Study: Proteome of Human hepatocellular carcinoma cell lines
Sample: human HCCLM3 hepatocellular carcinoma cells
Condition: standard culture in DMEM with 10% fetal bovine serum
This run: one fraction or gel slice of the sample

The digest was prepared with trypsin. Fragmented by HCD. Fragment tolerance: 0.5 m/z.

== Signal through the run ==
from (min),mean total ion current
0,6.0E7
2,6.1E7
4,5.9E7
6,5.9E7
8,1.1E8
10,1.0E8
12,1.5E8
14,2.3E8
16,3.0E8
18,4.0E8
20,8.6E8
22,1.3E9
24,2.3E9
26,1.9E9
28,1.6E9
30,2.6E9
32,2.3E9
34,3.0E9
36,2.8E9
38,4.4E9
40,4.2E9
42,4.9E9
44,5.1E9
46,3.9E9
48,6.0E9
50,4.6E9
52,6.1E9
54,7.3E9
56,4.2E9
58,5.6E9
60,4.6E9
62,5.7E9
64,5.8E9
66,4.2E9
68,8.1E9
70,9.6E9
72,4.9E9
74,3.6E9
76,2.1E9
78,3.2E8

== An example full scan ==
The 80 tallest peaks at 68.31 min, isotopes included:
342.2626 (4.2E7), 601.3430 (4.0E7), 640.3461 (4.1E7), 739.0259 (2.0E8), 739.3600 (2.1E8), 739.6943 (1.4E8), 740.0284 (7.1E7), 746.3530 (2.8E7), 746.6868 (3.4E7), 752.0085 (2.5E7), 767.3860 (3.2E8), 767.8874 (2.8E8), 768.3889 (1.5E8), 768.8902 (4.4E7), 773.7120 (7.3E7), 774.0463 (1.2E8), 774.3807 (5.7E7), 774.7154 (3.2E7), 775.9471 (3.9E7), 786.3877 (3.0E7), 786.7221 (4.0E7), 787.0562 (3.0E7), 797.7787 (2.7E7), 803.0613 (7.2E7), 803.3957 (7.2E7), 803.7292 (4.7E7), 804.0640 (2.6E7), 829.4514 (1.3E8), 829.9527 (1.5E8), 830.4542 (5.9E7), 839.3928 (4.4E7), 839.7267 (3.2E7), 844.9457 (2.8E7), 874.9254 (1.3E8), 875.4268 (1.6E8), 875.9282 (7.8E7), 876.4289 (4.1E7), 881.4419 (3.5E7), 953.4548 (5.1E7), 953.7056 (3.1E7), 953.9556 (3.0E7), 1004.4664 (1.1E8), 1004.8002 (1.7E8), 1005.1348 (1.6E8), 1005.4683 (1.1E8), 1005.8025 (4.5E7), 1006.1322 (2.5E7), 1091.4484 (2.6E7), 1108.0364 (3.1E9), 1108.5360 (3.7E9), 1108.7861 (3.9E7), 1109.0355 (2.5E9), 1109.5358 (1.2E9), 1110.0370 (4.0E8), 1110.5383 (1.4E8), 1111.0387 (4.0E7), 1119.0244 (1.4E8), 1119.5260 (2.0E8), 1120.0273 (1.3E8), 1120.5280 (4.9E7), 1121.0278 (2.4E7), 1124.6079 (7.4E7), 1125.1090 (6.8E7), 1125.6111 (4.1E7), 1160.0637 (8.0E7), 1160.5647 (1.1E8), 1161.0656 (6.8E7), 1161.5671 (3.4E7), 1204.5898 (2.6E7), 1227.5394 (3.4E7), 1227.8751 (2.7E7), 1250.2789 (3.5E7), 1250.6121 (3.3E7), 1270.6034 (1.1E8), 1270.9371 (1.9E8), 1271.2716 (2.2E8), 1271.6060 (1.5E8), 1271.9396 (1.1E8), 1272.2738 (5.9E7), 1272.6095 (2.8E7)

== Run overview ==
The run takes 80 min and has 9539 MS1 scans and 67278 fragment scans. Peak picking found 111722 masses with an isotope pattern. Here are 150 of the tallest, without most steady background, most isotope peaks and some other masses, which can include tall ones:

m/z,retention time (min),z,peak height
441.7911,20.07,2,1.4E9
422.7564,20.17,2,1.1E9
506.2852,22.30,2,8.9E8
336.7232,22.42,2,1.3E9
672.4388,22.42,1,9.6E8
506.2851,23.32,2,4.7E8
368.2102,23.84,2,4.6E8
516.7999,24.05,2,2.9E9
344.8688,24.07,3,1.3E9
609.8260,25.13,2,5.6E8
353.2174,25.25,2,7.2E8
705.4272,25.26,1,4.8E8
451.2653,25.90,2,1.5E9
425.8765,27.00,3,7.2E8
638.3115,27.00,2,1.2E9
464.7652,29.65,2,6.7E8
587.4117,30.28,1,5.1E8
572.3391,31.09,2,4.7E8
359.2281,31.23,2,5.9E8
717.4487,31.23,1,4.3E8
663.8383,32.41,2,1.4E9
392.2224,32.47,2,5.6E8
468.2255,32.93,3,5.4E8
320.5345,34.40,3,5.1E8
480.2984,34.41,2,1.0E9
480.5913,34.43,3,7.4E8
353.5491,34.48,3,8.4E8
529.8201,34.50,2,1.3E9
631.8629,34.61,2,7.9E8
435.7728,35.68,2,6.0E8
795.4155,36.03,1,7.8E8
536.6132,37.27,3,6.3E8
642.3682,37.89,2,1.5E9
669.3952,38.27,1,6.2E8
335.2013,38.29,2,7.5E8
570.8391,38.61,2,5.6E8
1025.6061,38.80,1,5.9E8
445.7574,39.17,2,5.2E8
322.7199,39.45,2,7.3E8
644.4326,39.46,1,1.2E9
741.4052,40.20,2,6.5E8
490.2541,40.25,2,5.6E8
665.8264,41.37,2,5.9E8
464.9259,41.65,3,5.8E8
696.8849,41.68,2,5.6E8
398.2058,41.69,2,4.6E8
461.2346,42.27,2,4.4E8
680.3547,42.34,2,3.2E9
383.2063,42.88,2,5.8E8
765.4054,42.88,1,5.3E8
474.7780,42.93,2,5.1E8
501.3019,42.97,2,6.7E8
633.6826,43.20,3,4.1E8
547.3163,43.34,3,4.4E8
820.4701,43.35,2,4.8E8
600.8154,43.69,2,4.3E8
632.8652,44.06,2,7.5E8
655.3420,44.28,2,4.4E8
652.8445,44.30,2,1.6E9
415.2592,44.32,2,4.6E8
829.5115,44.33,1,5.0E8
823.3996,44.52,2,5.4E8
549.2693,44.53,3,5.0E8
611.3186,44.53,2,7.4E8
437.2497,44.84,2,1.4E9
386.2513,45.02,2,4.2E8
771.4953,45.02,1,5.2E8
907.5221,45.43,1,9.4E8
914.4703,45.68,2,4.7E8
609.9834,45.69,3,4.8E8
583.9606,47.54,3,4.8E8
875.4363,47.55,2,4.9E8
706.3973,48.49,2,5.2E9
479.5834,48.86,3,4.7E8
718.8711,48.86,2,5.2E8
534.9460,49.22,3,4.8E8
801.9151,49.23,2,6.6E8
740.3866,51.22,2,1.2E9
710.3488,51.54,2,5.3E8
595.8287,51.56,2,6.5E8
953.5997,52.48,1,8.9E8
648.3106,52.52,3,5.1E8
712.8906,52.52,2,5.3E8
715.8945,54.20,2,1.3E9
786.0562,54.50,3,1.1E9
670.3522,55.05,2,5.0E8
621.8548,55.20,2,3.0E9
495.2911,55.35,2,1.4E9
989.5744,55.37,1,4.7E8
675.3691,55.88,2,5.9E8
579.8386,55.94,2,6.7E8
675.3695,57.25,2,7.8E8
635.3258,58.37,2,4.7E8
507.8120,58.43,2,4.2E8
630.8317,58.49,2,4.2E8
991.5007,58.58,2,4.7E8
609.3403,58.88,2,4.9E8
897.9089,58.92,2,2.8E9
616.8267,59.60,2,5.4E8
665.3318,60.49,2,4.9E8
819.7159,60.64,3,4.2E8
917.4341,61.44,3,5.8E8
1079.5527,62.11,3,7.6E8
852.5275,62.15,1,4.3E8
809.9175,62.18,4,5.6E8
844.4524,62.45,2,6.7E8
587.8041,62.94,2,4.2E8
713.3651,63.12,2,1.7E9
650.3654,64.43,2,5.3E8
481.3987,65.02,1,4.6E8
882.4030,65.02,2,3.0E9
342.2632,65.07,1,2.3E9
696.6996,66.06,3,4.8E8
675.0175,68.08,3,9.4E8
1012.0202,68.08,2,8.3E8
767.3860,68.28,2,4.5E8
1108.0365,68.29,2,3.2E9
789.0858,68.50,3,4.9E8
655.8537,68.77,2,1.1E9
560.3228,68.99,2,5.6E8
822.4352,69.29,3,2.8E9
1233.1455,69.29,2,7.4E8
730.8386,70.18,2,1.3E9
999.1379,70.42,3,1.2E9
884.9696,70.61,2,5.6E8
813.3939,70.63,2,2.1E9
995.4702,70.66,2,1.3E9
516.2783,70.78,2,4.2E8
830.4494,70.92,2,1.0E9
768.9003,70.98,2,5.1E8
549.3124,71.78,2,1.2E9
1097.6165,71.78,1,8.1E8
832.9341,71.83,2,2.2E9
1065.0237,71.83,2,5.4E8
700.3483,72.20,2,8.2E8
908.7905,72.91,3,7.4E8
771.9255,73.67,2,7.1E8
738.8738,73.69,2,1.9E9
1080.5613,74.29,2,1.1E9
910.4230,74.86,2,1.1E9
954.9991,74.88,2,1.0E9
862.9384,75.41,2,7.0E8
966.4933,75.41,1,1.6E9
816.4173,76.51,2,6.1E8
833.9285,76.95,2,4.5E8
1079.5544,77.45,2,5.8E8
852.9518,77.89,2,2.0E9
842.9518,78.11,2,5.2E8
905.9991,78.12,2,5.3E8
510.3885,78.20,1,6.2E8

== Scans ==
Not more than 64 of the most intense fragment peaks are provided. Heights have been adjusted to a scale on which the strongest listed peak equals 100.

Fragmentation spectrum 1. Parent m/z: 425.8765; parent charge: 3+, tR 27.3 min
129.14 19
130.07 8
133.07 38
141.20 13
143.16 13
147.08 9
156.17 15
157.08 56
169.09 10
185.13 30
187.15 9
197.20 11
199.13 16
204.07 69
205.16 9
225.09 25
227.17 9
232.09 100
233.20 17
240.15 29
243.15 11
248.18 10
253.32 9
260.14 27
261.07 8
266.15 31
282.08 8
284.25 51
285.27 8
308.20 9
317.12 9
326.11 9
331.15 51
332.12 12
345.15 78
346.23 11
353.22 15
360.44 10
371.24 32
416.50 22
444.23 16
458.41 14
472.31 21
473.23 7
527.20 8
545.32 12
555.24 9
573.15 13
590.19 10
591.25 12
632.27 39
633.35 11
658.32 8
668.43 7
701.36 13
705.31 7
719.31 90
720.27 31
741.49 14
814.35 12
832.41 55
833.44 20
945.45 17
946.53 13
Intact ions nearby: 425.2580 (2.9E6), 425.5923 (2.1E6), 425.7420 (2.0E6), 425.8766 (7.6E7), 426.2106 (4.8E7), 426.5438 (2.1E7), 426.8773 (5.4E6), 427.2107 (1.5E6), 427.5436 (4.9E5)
Peak labels: 129.14 y1-H2O+, 147.08 y1+, 232.09 a2+, 260.14 b2+, 266.15 y2-H2O+, 284.25 y2+, 317.12 y5++, 331.15 b3+, 353.22 y3-H2O+, 360.44 y6++, 371.24 y3+, 444.23 b4+, 472.31 y4+, 632.27 y5+, 633.35 y5+ isotope, 701.36 y6-H2O+, 719.31 y6+, 720.27 y6+ isotope, 832.41 y7+, 833.44 y7+ isotope, 945.45 y8+, 946.53 y8+ isotope
Best hit: VC(cam)ALLSC(cam)TSHK
Reliability: almost certain
From: Aldo-keto reductase family 1 member B1 (AKR1B1, P15121)

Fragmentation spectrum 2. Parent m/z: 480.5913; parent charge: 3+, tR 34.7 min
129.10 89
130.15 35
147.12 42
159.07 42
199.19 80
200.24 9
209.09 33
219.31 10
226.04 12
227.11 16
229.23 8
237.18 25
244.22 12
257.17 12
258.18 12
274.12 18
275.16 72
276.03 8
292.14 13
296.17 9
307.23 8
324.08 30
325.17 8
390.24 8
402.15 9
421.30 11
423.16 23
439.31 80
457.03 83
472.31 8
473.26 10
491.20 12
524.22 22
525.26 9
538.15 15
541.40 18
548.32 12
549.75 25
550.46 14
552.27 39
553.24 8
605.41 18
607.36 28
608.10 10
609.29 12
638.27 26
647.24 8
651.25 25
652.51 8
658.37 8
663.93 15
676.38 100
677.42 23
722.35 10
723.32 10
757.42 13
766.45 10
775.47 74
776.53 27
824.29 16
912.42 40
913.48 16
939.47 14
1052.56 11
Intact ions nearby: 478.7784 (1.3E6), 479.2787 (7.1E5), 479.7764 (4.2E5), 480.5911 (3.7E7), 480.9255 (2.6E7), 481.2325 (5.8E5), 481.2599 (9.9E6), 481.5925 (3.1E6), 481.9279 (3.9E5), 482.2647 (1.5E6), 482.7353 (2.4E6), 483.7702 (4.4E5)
Peak labels: 129.10 y1-H2O+, 147.12 y1+, 159.07 immonium W, 199.19 a2+, 209.09 b2-H2O+, 227.11 b2+, 257.17 y2-H2O+, 258.18 y2-NH3+, 275.16 y2+, 390.24 y3+, 457.03 y8++, 473.26 y4-H2O+, 491.20 y4+, 549.75 y9++, 605.41 y5+, 607.36 y10++, 647.24 b11++ or b5-H2O+, 658.37 y6-H2O+, 663.93 y11++, 676.38 y6+, 677.42 y6+ isotope, 757.42 y7-H2O+, 775.47 y7+, 776.53 y7+ isotope, 912.42 y8+, 913.48 y8+ isotope
Best hit: ILDWHVANTDKK
Reliability: almost certain
From: Transaldolase (TALDO1, P37837)

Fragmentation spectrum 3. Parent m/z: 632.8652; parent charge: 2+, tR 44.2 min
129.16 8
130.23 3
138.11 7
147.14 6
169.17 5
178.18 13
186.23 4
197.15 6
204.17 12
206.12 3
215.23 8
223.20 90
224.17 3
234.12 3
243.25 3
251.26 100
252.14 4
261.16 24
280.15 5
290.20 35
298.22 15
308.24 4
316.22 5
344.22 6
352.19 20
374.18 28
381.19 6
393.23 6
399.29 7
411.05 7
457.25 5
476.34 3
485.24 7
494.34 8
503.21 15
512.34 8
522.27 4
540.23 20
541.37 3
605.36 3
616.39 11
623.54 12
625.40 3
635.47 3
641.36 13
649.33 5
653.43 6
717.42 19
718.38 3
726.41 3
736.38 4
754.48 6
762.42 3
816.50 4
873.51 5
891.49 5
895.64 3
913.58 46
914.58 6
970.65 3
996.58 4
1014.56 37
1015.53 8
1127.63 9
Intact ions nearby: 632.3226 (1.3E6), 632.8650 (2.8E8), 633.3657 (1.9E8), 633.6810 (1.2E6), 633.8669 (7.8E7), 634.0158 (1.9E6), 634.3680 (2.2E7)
Peak labels: 129.16 y1-H2O+, 147.14 y1+, 204.17 y2+, 223.20 a2+, 251.26 b2+, 261.16 y3+, 352.19 b3+, 374.18 y4+, 457.25 y9++, 485.24 y5-H2O+, 503.21 y5+, 616.39 y6+, 649.33 b6+, 717.42 y7+, 718.38 y7+ isotope, 762.42 b7+, 816.50 y8+, 873.51 b8-H2O+, 891.49 b8+, 913.58 y9+, 914.58 y9+ isotope, 996.58 y10-H2O+, 1014.56 y10+, 1015.53 y10+ isotope, 1127.63 y11+
Best hit: HLTPVTLELGGK
Reliability: almost certain
From: Aldehyde dehydrogenase, dimeric NADP-preferring (ALDH3A1, P30838) (or a close relative)

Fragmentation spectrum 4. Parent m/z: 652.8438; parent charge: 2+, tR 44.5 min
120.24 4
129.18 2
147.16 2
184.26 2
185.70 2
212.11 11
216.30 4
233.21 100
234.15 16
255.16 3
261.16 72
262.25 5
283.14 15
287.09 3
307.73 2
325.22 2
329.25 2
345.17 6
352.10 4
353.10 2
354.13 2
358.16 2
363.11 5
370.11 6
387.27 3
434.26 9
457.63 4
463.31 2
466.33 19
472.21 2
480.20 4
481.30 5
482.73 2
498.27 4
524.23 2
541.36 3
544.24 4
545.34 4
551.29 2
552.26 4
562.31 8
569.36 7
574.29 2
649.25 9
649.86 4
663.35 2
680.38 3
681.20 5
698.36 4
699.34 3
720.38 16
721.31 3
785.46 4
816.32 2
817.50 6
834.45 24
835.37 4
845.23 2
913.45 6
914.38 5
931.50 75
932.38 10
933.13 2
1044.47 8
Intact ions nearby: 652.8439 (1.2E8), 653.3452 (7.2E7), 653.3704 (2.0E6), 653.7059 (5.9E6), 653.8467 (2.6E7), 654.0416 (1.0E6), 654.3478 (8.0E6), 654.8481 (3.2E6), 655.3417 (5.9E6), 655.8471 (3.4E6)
Peak labels: 129.18 y1-H2O+, 147.16 y1+, 233.21 a2+, 234.15 y2+, 261.16 b2+, 325.22 y6++, 345.17 y3-H2O+, 363.11 y3+, 434.26 y4+, 466.33 y9++, 544.24 y5-H2O+, 562.31 y5+, 649.25 y6+, 720.38 y7+, 721.31 y7+ isotope, 834.45 y8+, 835.37 y8+ isotope, 913.45 y9-H2O+, 931.50 y9+, 932.38 y9+ isotope, 1044.47 y10+
Best hit: FLIPNASQAESK
Reliability: almost certain
From: 14-3-3 protein zeta/delta (YWHAZ, P63104)

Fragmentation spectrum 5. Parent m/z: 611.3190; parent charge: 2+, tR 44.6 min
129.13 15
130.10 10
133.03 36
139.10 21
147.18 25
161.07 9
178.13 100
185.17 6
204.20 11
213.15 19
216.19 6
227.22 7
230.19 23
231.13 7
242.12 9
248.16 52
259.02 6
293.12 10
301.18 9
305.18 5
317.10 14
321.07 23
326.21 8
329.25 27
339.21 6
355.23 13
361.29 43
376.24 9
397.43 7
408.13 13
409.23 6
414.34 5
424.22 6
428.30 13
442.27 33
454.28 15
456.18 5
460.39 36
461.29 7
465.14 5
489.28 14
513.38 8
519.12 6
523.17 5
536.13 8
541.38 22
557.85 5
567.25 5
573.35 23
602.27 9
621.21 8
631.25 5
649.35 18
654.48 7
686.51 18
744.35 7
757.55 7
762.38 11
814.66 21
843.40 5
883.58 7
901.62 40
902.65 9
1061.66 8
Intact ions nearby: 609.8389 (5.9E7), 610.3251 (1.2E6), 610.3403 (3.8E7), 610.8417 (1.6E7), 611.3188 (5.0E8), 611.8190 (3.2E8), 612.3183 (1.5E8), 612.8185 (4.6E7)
Peak labels: 129.13 y1-H2O+, 133.03 a1+, 147.18 y1+, 230.19 y2-H2O+, 248.16 y2+, 293.12 a2+, 321.07 b2+, 361.29 y3+, 408.13 b3+, 442.27 y4-H2O+ or y9-H2O++, 460.39 y4+, 461.29 y4+ isotope, 465.14 b4+, 536.13 b5+, 573.35 y5+, 602.27 prec-H2O++, 621.21 a6+, 631.25 b6-H2O+, 649.35 b6+, 686.51 y6+, 744.35 b7-H2O+, 757.55 y7+, 762.38 b7+, 814.66 y8+, 843.40 b8-H2O+, 883.58 y9-H2O+, 901.62 y9+, 902.65 y9+ isotope, 1061.66 y10+
Best hit: C(cam)C(cam)SGAIIVLTK
Reliability: almost certain
From: Pyruvate kinase PKM (PKM, P14618)

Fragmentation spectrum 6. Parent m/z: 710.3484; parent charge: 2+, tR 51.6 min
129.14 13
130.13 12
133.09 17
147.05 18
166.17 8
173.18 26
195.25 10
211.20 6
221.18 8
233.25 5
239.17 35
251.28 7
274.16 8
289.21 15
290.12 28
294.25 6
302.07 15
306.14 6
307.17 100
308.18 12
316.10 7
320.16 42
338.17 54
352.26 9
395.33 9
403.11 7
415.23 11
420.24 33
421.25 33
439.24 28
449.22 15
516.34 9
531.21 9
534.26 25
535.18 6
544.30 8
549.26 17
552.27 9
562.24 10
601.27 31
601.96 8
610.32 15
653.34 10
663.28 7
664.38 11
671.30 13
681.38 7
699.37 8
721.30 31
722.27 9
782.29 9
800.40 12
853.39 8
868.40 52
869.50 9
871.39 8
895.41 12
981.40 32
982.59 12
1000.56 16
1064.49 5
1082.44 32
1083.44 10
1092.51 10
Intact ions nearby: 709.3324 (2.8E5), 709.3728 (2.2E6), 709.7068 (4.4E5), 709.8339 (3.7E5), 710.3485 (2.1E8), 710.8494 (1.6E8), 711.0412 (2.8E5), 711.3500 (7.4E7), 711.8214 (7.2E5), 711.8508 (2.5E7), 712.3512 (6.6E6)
Peak labels: 129.14 y1-H2O+, 147.05 y1+, 173.18 a2+, 289.21 y2-H2O+, 290.12 y2-NH3+, 307.17 y2+, 320.16 b3-H2O+, 338.17 b3+, 403.11 y3-NH3+, 420.24 y3+, 421.25 b4-H2O+, 439.24 b4+, 531.21 y4-H2O+, 534.26 b5-H2O+, 535.18 b5-H2O+ isotope, 549.26 y4+, 552.27 b5+, 610.32 y10++, 664.38 y5+, 681.38 b6-H2O+, 699.37 b6+, 721.30 y6+, 722.27 y6+ isotope, 853.39 b8-H2O+, 868.40 y7+, 869.50 y7+ isotope, 871.39 b8+, 981.40 y8+, 982.59 y8+ isotope, 1000.56 b9+, 1064.49 y9-H2O+, 1082.44 y9+, 1083.44 y9+ isotope
Best hit: SLHTLFGDELC(cam)K
Reliability: almost certain
From: Albumin (ALB, P02769, Bos taurus), a common contaminant

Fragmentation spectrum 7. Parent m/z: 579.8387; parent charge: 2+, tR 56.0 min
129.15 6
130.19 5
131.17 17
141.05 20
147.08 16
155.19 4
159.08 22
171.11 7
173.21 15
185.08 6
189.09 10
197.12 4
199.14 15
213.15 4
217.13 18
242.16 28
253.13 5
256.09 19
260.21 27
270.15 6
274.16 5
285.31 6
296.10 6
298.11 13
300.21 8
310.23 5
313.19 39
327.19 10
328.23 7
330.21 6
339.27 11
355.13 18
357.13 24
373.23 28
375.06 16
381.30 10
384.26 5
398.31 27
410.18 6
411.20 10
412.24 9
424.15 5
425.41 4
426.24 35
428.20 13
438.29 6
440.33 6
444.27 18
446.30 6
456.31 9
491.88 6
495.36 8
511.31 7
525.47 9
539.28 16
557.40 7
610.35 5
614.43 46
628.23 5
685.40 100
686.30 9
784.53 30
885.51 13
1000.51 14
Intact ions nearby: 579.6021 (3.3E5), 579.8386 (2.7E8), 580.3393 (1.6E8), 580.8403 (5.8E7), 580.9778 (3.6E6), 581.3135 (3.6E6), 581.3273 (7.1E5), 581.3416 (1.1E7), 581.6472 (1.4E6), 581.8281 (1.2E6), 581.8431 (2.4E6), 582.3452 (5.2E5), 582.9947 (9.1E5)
Peak labels: 129.15 y1-H2O+, 131.17 a2+, 141.05 b2-H2O+, 147.08 y1+, 159.08 b2+, 242.16 y2-H2O+, 256.09 b3-H2O+, 260.21 y2+, 274.16 b3+, 357.13 b4-H2O+, 373.23 y3+, 375.06 b4+, 426.24 y4-H2O+, 444.27 y4+, 446.30 a5+, 456.31 b5-H2O+, 539.28 y5-H2O+, 557.40 y5+, 614.43 y6+, 685.40 y7+, 686.30 y7+ isotope, 784.53 y8+, 885.51 y9+, 1000.51 y10+
Best hit: GTDTVAGLALIK
Reliability: almost certain
From: Nicotinamide phosphoribosyltransferase (NAMPT, P43490)

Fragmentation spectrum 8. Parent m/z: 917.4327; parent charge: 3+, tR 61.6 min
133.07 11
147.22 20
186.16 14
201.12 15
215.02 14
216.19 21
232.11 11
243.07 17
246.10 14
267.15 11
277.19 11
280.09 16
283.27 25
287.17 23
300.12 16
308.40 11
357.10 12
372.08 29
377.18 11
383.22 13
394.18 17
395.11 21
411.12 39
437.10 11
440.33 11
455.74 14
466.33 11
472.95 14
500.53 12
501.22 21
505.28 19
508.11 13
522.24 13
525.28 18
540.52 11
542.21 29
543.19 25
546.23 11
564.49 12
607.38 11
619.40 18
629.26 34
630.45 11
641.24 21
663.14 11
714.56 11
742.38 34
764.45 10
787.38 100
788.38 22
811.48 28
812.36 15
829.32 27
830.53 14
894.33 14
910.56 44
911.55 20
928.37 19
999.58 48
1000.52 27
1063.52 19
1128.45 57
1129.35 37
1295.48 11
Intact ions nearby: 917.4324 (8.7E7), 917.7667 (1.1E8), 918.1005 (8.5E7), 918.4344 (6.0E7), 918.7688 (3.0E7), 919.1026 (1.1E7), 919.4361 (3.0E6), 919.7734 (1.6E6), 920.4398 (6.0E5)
Peak labels: 147.22 y1+, 246.10 y2+, 372.08 b3+, 377.18 y3+, 394.18 y7++, 500.53 b9++, 501.22 b4+, 505.28 y4+, 619.40 y5+, 629.26 b5+, 630.45 b5+ isotope, 742.38 b6+, 764.45 b14++, 787.38 y7+, 788.38 y7+ isotope, 829.32 b7+, 928.37 b8+, 999.58 b9+, 1000.52 b9+ isotope, 1063.52 y9+, 1128.45 b10+, 1129.35 b10+ isotope
Best hit: AYHEQLSVAEITNAC(cam)FEPANQMVK
Reliability: almost certain
From: Tubulin alpha-4A chain (TUBA4A, P68366) (or a close relative)

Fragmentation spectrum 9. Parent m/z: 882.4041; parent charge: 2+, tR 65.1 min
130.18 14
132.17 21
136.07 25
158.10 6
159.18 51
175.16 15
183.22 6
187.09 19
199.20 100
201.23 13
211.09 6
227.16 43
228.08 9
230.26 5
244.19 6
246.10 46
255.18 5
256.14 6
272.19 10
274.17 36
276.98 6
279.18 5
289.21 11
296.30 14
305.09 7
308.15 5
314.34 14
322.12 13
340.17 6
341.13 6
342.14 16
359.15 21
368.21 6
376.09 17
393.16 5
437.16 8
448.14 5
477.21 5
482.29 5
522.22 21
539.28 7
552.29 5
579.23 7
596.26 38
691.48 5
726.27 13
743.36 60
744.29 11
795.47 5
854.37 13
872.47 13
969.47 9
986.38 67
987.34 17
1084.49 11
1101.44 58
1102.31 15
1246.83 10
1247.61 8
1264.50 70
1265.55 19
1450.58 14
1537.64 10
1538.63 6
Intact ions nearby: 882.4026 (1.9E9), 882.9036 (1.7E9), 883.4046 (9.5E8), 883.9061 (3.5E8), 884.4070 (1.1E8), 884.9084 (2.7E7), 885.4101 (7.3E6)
Peak labels: 136.07 immonium Y, 158.10 y1-NH3+, 159.18 immonium W, 175.16 y1+, 199.20 a2+, 227.16 b2+, 272.19 y2-NH3+, 289.21 y2+, 296.30 b3-H2O+, 314.34 b3+, 359.15 y3-NH3+, 376.09 y3+, 437.16 y7++, 482.29 b4-H2O+, 522.22 y4-NH3+, 539.28 y4+, 579.23 y5-NH3+, 596.26 y5+, 726.27 y6-NH3+ or y11++, 743.36 y6+, 744.29 y6+ isotope, 854.37 y7-H2O+, 872.47 y7+, 969.47 y8-NH3+, 986.38 y8+, 987.34 y8+ isotope, 1084.49 y9-NH3+, 1101.44 y9+, 1102.31 y9+ isotope, 1264.50 y10+, 1265.55 y10+ isotope, 1450.58 y11+, 1537.64 y12+, 1538.63 y12+ isotope
Best hit: LISWYDNEFGYSNR
Reliability: almost certain
From: Glyceraldehyde-3-phosphate dehydrogenase (GAPDH, P04406)

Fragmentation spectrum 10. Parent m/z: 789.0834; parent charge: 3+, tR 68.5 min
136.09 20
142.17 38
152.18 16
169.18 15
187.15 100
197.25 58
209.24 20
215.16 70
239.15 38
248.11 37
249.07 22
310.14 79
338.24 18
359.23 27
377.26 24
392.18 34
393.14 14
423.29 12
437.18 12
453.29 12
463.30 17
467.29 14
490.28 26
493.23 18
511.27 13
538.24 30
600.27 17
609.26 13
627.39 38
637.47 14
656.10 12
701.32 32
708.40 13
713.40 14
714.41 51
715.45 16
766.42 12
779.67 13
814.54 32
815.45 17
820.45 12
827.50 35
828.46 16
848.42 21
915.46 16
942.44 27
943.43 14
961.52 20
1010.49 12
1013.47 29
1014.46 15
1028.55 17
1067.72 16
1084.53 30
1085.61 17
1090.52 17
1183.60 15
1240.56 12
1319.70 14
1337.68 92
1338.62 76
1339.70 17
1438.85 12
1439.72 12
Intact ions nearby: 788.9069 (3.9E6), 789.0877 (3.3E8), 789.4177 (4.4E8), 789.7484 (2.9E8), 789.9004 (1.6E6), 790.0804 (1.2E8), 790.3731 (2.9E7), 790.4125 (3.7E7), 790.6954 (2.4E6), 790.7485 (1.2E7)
Peak labels: 136.09 immonium Y, 187.15 a2+, 215.16 b2+, 248.11 y2+, 310.14 b3-H2O+, 359.23 y3-H2O+, 377.26 y3+, 463.30 a4+, 490.28 y4+, 609.26 y5-H2O+, 627.39 y5+, 714.41 y6+, 715.45 y6+ isotope, 827.50 y7+, 828.46 y7+ isotope, 942.44 y8+, 943.43 y8+ isotope, 1010.49 b9-H2O+ or y19-H2O++, 1013.47 y9+, 1014.46 y9+ isotope, 1028.55 b9+, 1084.53 y10+, 1085.61 y10+ isotope, 1183.60 y11+, 1240.56 y12+, 1319.70 y13-H2O+, 1337.68 y13+, 1338.62 y13+ isotope, 1438.85 y14+, 1439.72 y14+ isotope
Best hit: LTLYDIAHTPGVAADLSHIETK
Reliability: almost certain
From: Malate dehydrogenase, mitochondrial (MDH2, P40926)

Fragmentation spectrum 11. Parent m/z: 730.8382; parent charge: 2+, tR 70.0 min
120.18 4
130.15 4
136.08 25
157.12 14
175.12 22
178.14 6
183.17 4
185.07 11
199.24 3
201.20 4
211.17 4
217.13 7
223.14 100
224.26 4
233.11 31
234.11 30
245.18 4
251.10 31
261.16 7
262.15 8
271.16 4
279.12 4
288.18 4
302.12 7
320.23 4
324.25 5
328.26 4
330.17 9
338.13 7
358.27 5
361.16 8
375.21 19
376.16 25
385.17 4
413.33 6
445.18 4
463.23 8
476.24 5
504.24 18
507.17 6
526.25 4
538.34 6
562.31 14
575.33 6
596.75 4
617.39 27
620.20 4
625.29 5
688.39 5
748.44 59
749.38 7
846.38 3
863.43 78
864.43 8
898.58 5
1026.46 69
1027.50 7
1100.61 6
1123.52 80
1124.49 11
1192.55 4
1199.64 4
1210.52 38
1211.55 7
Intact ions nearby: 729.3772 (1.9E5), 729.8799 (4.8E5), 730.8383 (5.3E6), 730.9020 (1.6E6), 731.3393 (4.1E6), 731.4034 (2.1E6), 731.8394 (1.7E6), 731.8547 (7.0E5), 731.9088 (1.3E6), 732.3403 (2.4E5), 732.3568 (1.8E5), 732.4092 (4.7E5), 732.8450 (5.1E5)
Peak labels: 136.08 immonium Y, 157.12 y1-H2O+, 175.12 y1+, 223.14 a2+, 233.11 b2-H2O+, 251.10 b2+, 271.16 y2-NH3+, 288.18 y2+, 320.23 b3-H2O+, 338.13 b3+, 358.27 y3-NH3+, 375.21 y3+, 504.24 y4+, 562.31 y9++, 617.39 y5+, 748.44 y6+, 749.38 y6+ isotope, 846.38 y7-NH3+, 863.43 y7+, 864.43 y7+ isotope, 1026.46 y8+, 1027.50 y8+ isotope, 1123.52 y9+, 1124.49 y9+ isotope, 1192.55 y10-H2O+, 1210.52 y10+, 1211.55 y10+ isotope
Best hit: SYSPYDMLESIR
Reliability: almost certain
From: Annexin A2 (ANXA2, P07355) (or a close relative)

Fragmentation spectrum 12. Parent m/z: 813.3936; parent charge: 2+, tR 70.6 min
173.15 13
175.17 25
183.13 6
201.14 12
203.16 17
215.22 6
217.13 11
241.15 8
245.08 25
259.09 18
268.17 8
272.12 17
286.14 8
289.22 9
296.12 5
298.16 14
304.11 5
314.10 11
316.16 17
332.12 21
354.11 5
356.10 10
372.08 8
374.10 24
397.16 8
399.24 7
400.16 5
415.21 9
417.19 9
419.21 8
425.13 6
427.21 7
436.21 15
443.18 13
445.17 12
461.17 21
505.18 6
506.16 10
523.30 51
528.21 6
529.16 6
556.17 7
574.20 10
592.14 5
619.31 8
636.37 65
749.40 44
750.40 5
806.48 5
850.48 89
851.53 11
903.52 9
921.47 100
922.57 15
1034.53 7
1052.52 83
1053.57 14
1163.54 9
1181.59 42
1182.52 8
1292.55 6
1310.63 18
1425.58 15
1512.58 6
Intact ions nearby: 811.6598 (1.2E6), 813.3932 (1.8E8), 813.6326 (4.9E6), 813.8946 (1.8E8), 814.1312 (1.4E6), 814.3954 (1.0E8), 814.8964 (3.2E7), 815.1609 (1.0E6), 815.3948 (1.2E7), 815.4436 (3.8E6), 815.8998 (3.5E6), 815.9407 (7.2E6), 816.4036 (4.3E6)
Peak labels: 173.15 a2+, 175.17 y1+, 183.13 b2-H2O+, 201.14 b2+, 272.12 y2-NH3+, 289.22 y2+, 298.16 b3-H2O+, 316.16 b3+, 417.19 a4+, 419.21 y3-NH3+, 427.21 b4-H2O+, 436.21 y3+, 445.17 b4+, 461.17 y8++, 505.18 y4-H2O+, 506.16 y4-NH3+, 523.30 y4+, 556.17 b5-H2O+, 574.20 b5+, 619.31 y5-NH3+, 636.37 y5+, 749.40 y6+, 750.40 y6+ isotope, 850.48 y7+, 851.53 y7+ isotope, 903.52 y8-H2O+, 921.47 y8+, 922.57 y8+ isotope, 1034.53 y9-H2O+, 1052.52 y9+, 1053.57 y9+ isotope, 1163.54 y10-H2O+, 1181.59 y10+, 1182.52 y10+ isotope, 1292.55 y11-H2O+, 1310.63 y11+, 1425.58 y12+, 1512.58 y13+
Best hit: LSDEEMATILSFNR
Reliability: almost certain
From: Aldo-keto reductase family 1 member B10 (AKR1B10, O60218) (or a close relative)

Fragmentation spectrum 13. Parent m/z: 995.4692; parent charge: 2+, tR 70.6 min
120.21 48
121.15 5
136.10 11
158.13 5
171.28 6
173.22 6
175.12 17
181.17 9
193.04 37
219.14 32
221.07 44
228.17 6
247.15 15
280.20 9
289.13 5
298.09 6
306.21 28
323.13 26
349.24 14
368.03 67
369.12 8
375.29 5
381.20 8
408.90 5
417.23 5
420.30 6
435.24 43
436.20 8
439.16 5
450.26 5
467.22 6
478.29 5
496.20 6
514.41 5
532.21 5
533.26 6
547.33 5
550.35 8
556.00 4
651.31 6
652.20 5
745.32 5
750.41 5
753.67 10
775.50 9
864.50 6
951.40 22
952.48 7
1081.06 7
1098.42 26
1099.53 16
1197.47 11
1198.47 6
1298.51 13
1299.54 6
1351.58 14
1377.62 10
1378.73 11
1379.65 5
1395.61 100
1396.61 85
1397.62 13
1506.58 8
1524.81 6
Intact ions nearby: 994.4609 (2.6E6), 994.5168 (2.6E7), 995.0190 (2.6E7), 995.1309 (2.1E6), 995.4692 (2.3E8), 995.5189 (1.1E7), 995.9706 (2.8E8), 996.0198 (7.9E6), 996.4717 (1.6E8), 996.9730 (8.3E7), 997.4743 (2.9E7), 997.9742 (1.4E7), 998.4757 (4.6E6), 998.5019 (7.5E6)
Peak labels: 120.21 immonium F, 136.10 immonium Y, 158.13 y1-NH3+, 175.12 y1+, 193.04 a2+, 221.07 b2+, 289.13 y2-NH3+, 306.21 y2+, 368.03 b3+, 369.12 b3+ isotope, 417.23 y3-H2O+, 435.24 y3+, 436.20 y3+ isotope, 439.16 a4+, 467.22 b4+, 532.21 y4-H2O+, 533.26 y4-NH3+, 550.35 y4+, 651.31 y5+, 750.41 y6+, 775.50 b7-H2O+, 951.40 y8+, 952.48 y8+ isotope, 1098.42 y9+, 1099.53 y9+ isotope, 1197.47 y10+, 1198.47 y10+ isotope, 1298.51 y11+, 1299.54 y11+ isotope, 1377.62 y12-H2O+, 1378.73 y12-NH3+, 1379.65 y12-NH3+ isotope, 1395.61 y12+, 1396.61 y12+ isotope, 1506.58 y13-NH3+
Best hit: GYFVQPTVFSNVTDEMR
Reliability: almost certain
From: Aldehyde dehydrogenase 1A1 (ALDH1A1, P00352)

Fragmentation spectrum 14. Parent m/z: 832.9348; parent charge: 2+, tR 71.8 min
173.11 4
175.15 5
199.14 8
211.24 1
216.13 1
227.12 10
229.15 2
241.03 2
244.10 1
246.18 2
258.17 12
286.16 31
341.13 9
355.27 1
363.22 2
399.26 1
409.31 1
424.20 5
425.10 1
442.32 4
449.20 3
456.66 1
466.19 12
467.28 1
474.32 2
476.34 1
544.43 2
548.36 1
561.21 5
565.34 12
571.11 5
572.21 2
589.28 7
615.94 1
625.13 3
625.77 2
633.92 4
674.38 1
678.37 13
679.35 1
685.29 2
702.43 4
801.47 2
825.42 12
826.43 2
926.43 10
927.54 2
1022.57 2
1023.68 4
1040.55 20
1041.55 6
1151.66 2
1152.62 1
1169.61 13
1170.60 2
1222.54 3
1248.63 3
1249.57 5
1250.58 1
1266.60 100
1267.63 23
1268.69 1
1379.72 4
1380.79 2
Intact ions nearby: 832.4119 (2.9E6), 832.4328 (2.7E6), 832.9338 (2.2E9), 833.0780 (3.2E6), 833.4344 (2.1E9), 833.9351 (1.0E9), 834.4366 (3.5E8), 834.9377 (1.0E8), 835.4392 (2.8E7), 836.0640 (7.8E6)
Peak labels: 173.11 b2+, 175.15 y1+, 229.15 y2-NH3+, 246.18 y2+, 258.17 a3+, 286.16 b3+, 399.26 b4+, 449.20 y4-NH3+, 466.19 y4+, 467.28 y4+ isotope, 565.34 y5+, 633.92 y11++, 678.37 y6+, 679.35 y6+ isotope, 825.42 y7+, 826.43 y7+ isotope, 926.43 y8+, 927.54 y8+ isotope, 1040.55 y9+, 1041.55 y9+ isotope, 1151.66 y10-H2O+, 1169.61 y10+, 1170.60 y10+ isotope, 1248.63 y11-H2O+, 1249.57 y11-NH3+, 1250.58 y11-NH3+ isotope, 1266.60 y11+, 1267.63 y11+ isotope, 1379.72 y12+, 1380.79 y12+ isotope
Best hit: DGLLPENTFIVGYAR
Reliability: almost certain
From: Glucose-6-phosphate 1-dehydrogenase (G6PD, P11413)

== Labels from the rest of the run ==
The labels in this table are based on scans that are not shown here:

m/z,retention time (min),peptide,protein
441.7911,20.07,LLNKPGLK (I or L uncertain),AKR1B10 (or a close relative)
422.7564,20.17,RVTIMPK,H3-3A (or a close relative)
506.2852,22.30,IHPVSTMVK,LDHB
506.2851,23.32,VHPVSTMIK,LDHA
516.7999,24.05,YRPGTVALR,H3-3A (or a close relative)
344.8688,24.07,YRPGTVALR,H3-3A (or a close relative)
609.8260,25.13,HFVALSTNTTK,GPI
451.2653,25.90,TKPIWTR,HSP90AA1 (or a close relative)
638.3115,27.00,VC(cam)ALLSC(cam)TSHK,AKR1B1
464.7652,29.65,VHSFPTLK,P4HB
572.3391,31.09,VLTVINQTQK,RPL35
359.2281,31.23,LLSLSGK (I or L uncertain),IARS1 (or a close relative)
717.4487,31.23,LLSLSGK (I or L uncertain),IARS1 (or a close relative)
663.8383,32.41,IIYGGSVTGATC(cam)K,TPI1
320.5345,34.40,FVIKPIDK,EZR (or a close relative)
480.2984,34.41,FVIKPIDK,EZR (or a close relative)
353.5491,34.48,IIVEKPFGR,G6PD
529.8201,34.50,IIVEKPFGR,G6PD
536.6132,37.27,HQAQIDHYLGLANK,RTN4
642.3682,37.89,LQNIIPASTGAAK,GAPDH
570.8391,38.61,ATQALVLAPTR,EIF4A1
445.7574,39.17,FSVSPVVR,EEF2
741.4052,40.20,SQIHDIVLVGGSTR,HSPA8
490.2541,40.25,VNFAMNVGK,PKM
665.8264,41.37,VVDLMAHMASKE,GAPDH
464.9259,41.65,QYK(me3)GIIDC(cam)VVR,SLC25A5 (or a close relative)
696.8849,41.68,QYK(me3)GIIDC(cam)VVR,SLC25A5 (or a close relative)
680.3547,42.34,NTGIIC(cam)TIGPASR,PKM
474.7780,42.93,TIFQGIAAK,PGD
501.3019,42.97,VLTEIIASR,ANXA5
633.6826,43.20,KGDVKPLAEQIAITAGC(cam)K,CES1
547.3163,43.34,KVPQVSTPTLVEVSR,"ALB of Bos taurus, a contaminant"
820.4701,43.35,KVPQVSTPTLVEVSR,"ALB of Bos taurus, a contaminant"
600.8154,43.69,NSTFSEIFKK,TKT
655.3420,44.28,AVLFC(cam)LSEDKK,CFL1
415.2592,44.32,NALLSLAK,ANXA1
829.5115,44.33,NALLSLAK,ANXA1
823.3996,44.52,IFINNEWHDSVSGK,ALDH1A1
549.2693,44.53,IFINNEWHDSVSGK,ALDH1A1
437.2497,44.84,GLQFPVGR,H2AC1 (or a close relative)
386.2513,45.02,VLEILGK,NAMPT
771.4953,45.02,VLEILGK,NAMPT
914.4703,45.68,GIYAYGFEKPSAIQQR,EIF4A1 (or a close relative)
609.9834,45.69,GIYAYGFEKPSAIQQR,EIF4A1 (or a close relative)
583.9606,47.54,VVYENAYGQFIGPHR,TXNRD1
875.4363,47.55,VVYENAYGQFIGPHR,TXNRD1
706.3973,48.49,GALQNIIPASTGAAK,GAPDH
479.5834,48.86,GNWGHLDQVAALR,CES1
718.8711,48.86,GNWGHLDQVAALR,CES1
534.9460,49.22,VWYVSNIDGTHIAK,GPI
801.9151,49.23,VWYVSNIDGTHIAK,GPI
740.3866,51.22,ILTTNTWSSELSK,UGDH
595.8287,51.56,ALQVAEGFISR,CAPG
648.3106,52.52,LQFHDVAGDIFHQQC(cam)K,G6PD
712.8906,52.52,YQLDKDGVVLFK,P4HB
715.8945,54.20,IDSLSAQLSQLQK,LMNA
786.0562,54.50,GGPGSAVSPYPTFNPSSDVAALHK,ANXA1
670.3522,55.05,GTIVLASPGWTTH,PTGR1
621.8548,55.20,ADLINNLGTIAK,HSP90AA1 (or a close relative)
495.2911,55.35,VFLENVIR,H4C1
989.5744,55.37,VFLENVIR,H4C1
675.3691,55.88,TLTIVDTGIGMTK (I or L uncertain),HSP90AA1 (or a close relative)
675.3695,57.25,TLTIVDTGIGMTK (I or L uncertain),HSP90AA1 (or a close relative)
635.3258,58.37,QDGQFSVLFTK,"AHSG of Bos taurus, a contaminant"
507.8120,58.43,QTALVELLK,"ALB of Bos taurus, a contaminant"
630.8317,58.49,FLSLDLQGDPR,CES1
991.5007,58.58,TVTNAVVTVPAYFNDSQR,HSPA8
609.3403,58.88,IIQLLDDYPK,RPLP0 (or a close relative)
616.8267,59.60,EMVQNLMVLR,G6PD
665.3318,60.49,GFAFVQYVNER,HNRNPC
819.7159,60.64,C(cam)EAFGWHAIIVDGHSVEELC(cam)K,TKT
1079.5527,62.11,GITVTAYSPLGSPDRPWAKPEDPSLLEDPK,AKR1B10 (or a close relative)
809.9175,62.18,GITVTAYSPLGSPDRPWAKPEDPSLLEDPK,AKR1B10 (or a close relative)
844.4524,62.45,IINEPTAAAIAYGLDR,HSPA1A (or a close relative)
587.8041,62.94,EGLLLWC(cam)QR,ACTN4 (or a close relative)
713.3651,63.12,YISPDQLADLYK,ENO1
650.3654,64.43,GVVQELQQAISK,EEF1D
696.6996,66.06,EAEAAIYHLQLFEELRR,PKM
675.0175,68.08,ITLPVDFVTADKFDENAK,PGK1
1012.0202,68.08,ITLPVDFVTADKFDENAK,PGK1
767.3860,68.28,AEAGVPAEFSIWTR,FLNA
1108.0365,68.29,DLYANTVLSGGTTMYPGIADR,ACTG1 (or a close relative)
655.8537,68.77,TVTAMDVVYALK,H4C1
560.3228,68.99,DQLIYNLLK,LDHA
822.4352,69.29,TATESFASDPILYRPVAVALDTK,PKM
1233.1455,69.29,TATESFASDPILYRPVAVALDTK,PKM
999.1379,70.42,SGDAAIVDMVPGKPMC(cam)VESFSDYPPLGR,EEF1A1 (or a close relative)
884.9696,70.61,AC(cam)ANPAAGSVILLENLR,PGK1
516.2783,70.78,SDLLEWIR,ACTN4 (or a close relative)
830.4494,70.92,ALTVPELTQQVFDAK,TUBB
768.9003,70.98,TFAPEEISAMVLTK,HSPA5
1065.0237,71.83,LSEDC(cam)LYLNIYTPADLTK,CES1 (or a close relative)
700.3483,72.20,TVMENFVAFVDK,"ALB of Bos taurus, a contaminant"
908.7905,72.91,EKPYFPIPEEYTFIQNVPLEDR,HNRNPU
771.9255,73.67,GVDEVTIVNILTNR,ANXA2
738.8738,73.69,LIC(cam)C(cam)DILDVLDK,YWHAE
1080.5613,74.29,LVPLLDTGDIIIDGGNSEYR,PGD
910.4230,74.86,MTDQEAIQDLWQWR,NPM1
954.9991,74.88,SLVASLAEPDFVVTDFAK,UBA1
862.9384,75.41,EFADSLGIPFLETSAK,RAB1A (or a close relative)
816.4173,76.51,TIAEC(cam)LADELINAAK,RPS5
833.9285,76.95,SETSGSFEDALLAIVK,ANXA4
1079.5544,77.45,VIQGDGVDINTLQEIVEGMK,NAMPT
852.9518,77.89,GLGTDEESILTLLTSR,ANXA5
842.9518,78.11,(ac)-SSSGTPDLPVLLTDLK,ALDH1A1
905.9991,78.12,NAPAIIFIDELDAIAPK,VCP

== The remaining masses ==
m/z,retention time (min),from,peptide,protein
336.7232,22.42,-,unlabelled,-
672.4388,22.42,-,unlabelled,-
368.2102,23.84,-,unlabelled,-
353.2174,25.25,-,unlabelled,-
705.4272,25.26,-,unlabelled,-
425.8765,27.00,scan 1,VC(cam)ALLSC(cam)TSHK,AKR1B1
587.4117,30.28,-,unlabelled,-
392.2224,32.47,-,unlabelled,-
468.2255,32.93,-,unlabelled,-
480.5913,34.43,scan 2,ILDWHVANTDKK,TALDO1
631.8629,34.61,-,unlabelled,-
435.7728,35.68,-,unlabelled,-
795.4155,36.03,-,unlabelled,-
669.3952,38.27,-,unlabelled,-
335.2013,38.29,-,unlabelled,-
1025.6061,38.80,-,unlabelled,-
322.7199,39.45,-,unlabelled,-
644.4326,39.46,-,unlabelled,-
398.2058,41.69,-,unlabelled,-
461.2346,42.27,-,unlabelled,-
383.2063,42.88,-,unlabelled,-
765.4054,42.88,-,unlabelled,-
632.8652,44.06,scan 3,HLTPVTLELGGK,ALDH3A1 (or a close relative)
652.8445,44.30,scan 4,FLIPNASQAESK,YWHAZ
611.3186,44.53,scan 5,C(cam)C(cam)SGAIIVLTK,PKM
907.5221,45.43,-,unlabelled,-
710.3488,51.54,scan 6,SLHTLFGDELC(cam)K,"ALB of Bos taurus, a contaminant"
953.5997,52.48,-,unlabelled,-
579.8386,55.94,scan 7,GTDTVAGLALIK,NAMPT
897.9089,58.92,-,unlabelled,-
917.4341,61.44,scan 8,AYHEQLSVAEITNAC(cam)FEPANQMVK,TUBA4A (or a close relative)
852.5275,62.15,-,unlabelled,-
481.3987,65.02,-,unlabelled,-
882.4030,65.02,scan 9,LISWYDNEFGYSNR,GAPDH
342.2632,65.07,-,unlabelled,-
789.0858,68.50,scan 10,LTLYDIAHTPGVAADLSHIETK,MDH2
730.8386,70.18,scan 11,SYSPYDMLESIR,ANXA2 (or a close relative)
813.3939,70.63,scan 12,LSDEEMATILSFNR,AKR1B10 (or a close relative)
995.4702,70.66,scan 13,GYFVQPTVFSNVTDEMR,ALDH1A1
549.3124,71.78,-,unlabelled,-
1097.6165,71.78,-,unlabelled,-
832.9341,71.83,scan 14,DGLLPENTFIVGYAR,G6PD
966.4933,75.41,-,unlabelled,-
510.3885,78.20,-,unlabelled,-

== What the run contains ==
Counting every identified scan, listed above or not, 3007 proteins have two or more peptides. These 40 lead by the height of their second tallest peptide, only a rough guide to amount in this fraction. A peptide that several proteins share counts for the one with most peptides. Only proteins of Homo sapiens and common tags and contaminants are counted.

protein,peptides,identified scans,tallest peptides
"Glyceraldehyde-3-phosphate dehydrogenase (GAPDH, P04406)",30,476,5.2E9 3.0E9 1.9E9
"Pyruvate kinase PKM (PKM, P14618)",35,190,3.2E9 2.8E9 9.7E8
"Histone H2A type 1-A (H2AC1, Q96QV6) (or a close relative)",4,14,2.6E9 2.0E9 1.4E9
"Heat shock protein HSP 90-alpha (HSP90AA1, P07900)",26,187,3.0E9 1.5E9 7.8E8
"Aldo-keto reductase family 1 member B10 (AKR1B10, O60218)",23,96,2.1E9 1.4E9 7.6E8
"Glucose-6-phosphate 1-dehydrogenase (G6PD, P11413)",31,266,2.2E9 1.3E9 5.4E8
"Elongation factor 1-alpha 1 (EEF1A1, P68104) (or a close relative)",14,128,4.2E9 1.2E9 2.1E8
"Aldo-keto reductase family 1 member B1 (AKR1B1, P15121)",9,38,1.2E9 1.2E9 3.1E8
"14-3-3 protein zeta/delta (YWHAZ, P63104)",7,19,1.6E9 1.2E9 8.8E6
"Heat shock cognate 71 kDa protein (HSPA8, P11142)",25,143,1.7E9 1.1E9 6.5E8
"Aldehyde dehydrogenase 1A1 (ALDH1A1, P00352)",29,124,1.3E9 1.1E9 5.4E8
"Histone H3.3 (H3-3A, P84243)",6,58,2.9E9 1.1E9 3.1E7
"Histone H4 (H4C1, P62805)",5,48,1.4E9 1.1E9 2.0E7
"Transaldolase (TALDO1, P37837)",12,41,9.5E8 7.4E8 6.1E8
"Annexin A2 (ANXA2, P07355)",14,92,1.3E9 7.1E8 3.1E8
"Annexin A5 (ANXA5, P08758)",10,23,2.0E9 6.7E8 1.9E7
"Tubulin alpha-4A chain (TUBA4A, P68366)",18,126,3.0E9 5.8E8 3.5E8
"Nicotinamide phosphoribosyltransferase (NAMPT, P43490)",26,124,6.7E8 5.8E8 4.2E8
"Phosphoglycerate kinase 1 (PGK1, P00558)",22,165,9.4E8 5.6E8 1.5E8
"Glucose-6-phosphate isomerase (GPI, P06744)",14,39,6.6E8 5.6E8 7.6E7
"Albumin (ALB, P02769, Bos taurus), a common contaminant",23,75,8.2E8 5.3E8 4.8E8
"Protein disulfide-isomerase (P4HB, P07237)",17,48,6.7E8 5.3E8 2.6E8
"Liver carboxylesterase 1 (CES1, P23141)",20,69,5.4E8 5.2E8 4.2E8
"6-phosphogluconate dehydrogenase, decarboxylating (PGD, P52209)",13,120,1.1E9 5.1E8 1.1E8
"Prostaglandin reductase 1 (PTGR1, Q14914)",17,49,5.0E8 4.9E8 2.9E8
"Eukaryotic initiation factor 4A-I (EIF4A1, P60842)",18,95,5.6E8 4.8E8 1.9E8
"Actin, cytoplasmic 2 (ACTG1, P63261) (or a close relative)",27,298,3.2E9 4.7E8 3.3E8
"Elongation factor 2 (EEF2, P13639)",23,108,5.2E8 4.7E8 2.1E8
"L-lactate dehydrogenase A chain (LDHA, P00338)",10,92,5.6E8 4.7E8 2.1E8
"Annexin A1 (ANXA1, P04083)",16,84,1.1E9 4.6E8 4.1E8
"Alpha-actinin-4 (ACTN4, O43707)",25,60,4.2E8 4.2E8 3.5E8
"Transketolase (TKT, P29401)",26,58,4.3E8 4.2E8 1.9E8
"Malate dehydrogenase, mitochondrial (MDH2, P40926)",10,57,4.9E8 4.2E8 1.3E8
"Aldehyde dehydrogenase, dimeric NADP-preferring (ALDH3A1, P30838)",14,83,7.5E8 4.1E8 2.6E8
"UDP-glucose 6-dehydrogenase (UGDH, O60701)",15,59,1.2E9 3.9E8 3.5E8
"ADP/ATP translocase 2 (SLC25A5, P05141)",11,51,5.8E8 3.9E8 2.7E8
"Heterogeneous nuclear ribonucleoprotein U (HNRNPU, Q00839)",16,76,7.4E8 3.5E8 3.1E8
"Thioredoxin reductase 1, cytoplasmic (TXNRD1, Q16881)",18,67,4.9E8 3.3E8 2.7E8
"Transitional endoplasmic reticulum ATPase (VCP, P55072)",22,87,5.3E8 3.2E8 2.1E8
"Stress-70 protein, mitochondrial (HSPA9, P38646)",8,18,3.6E8 3.2E8 3.8E7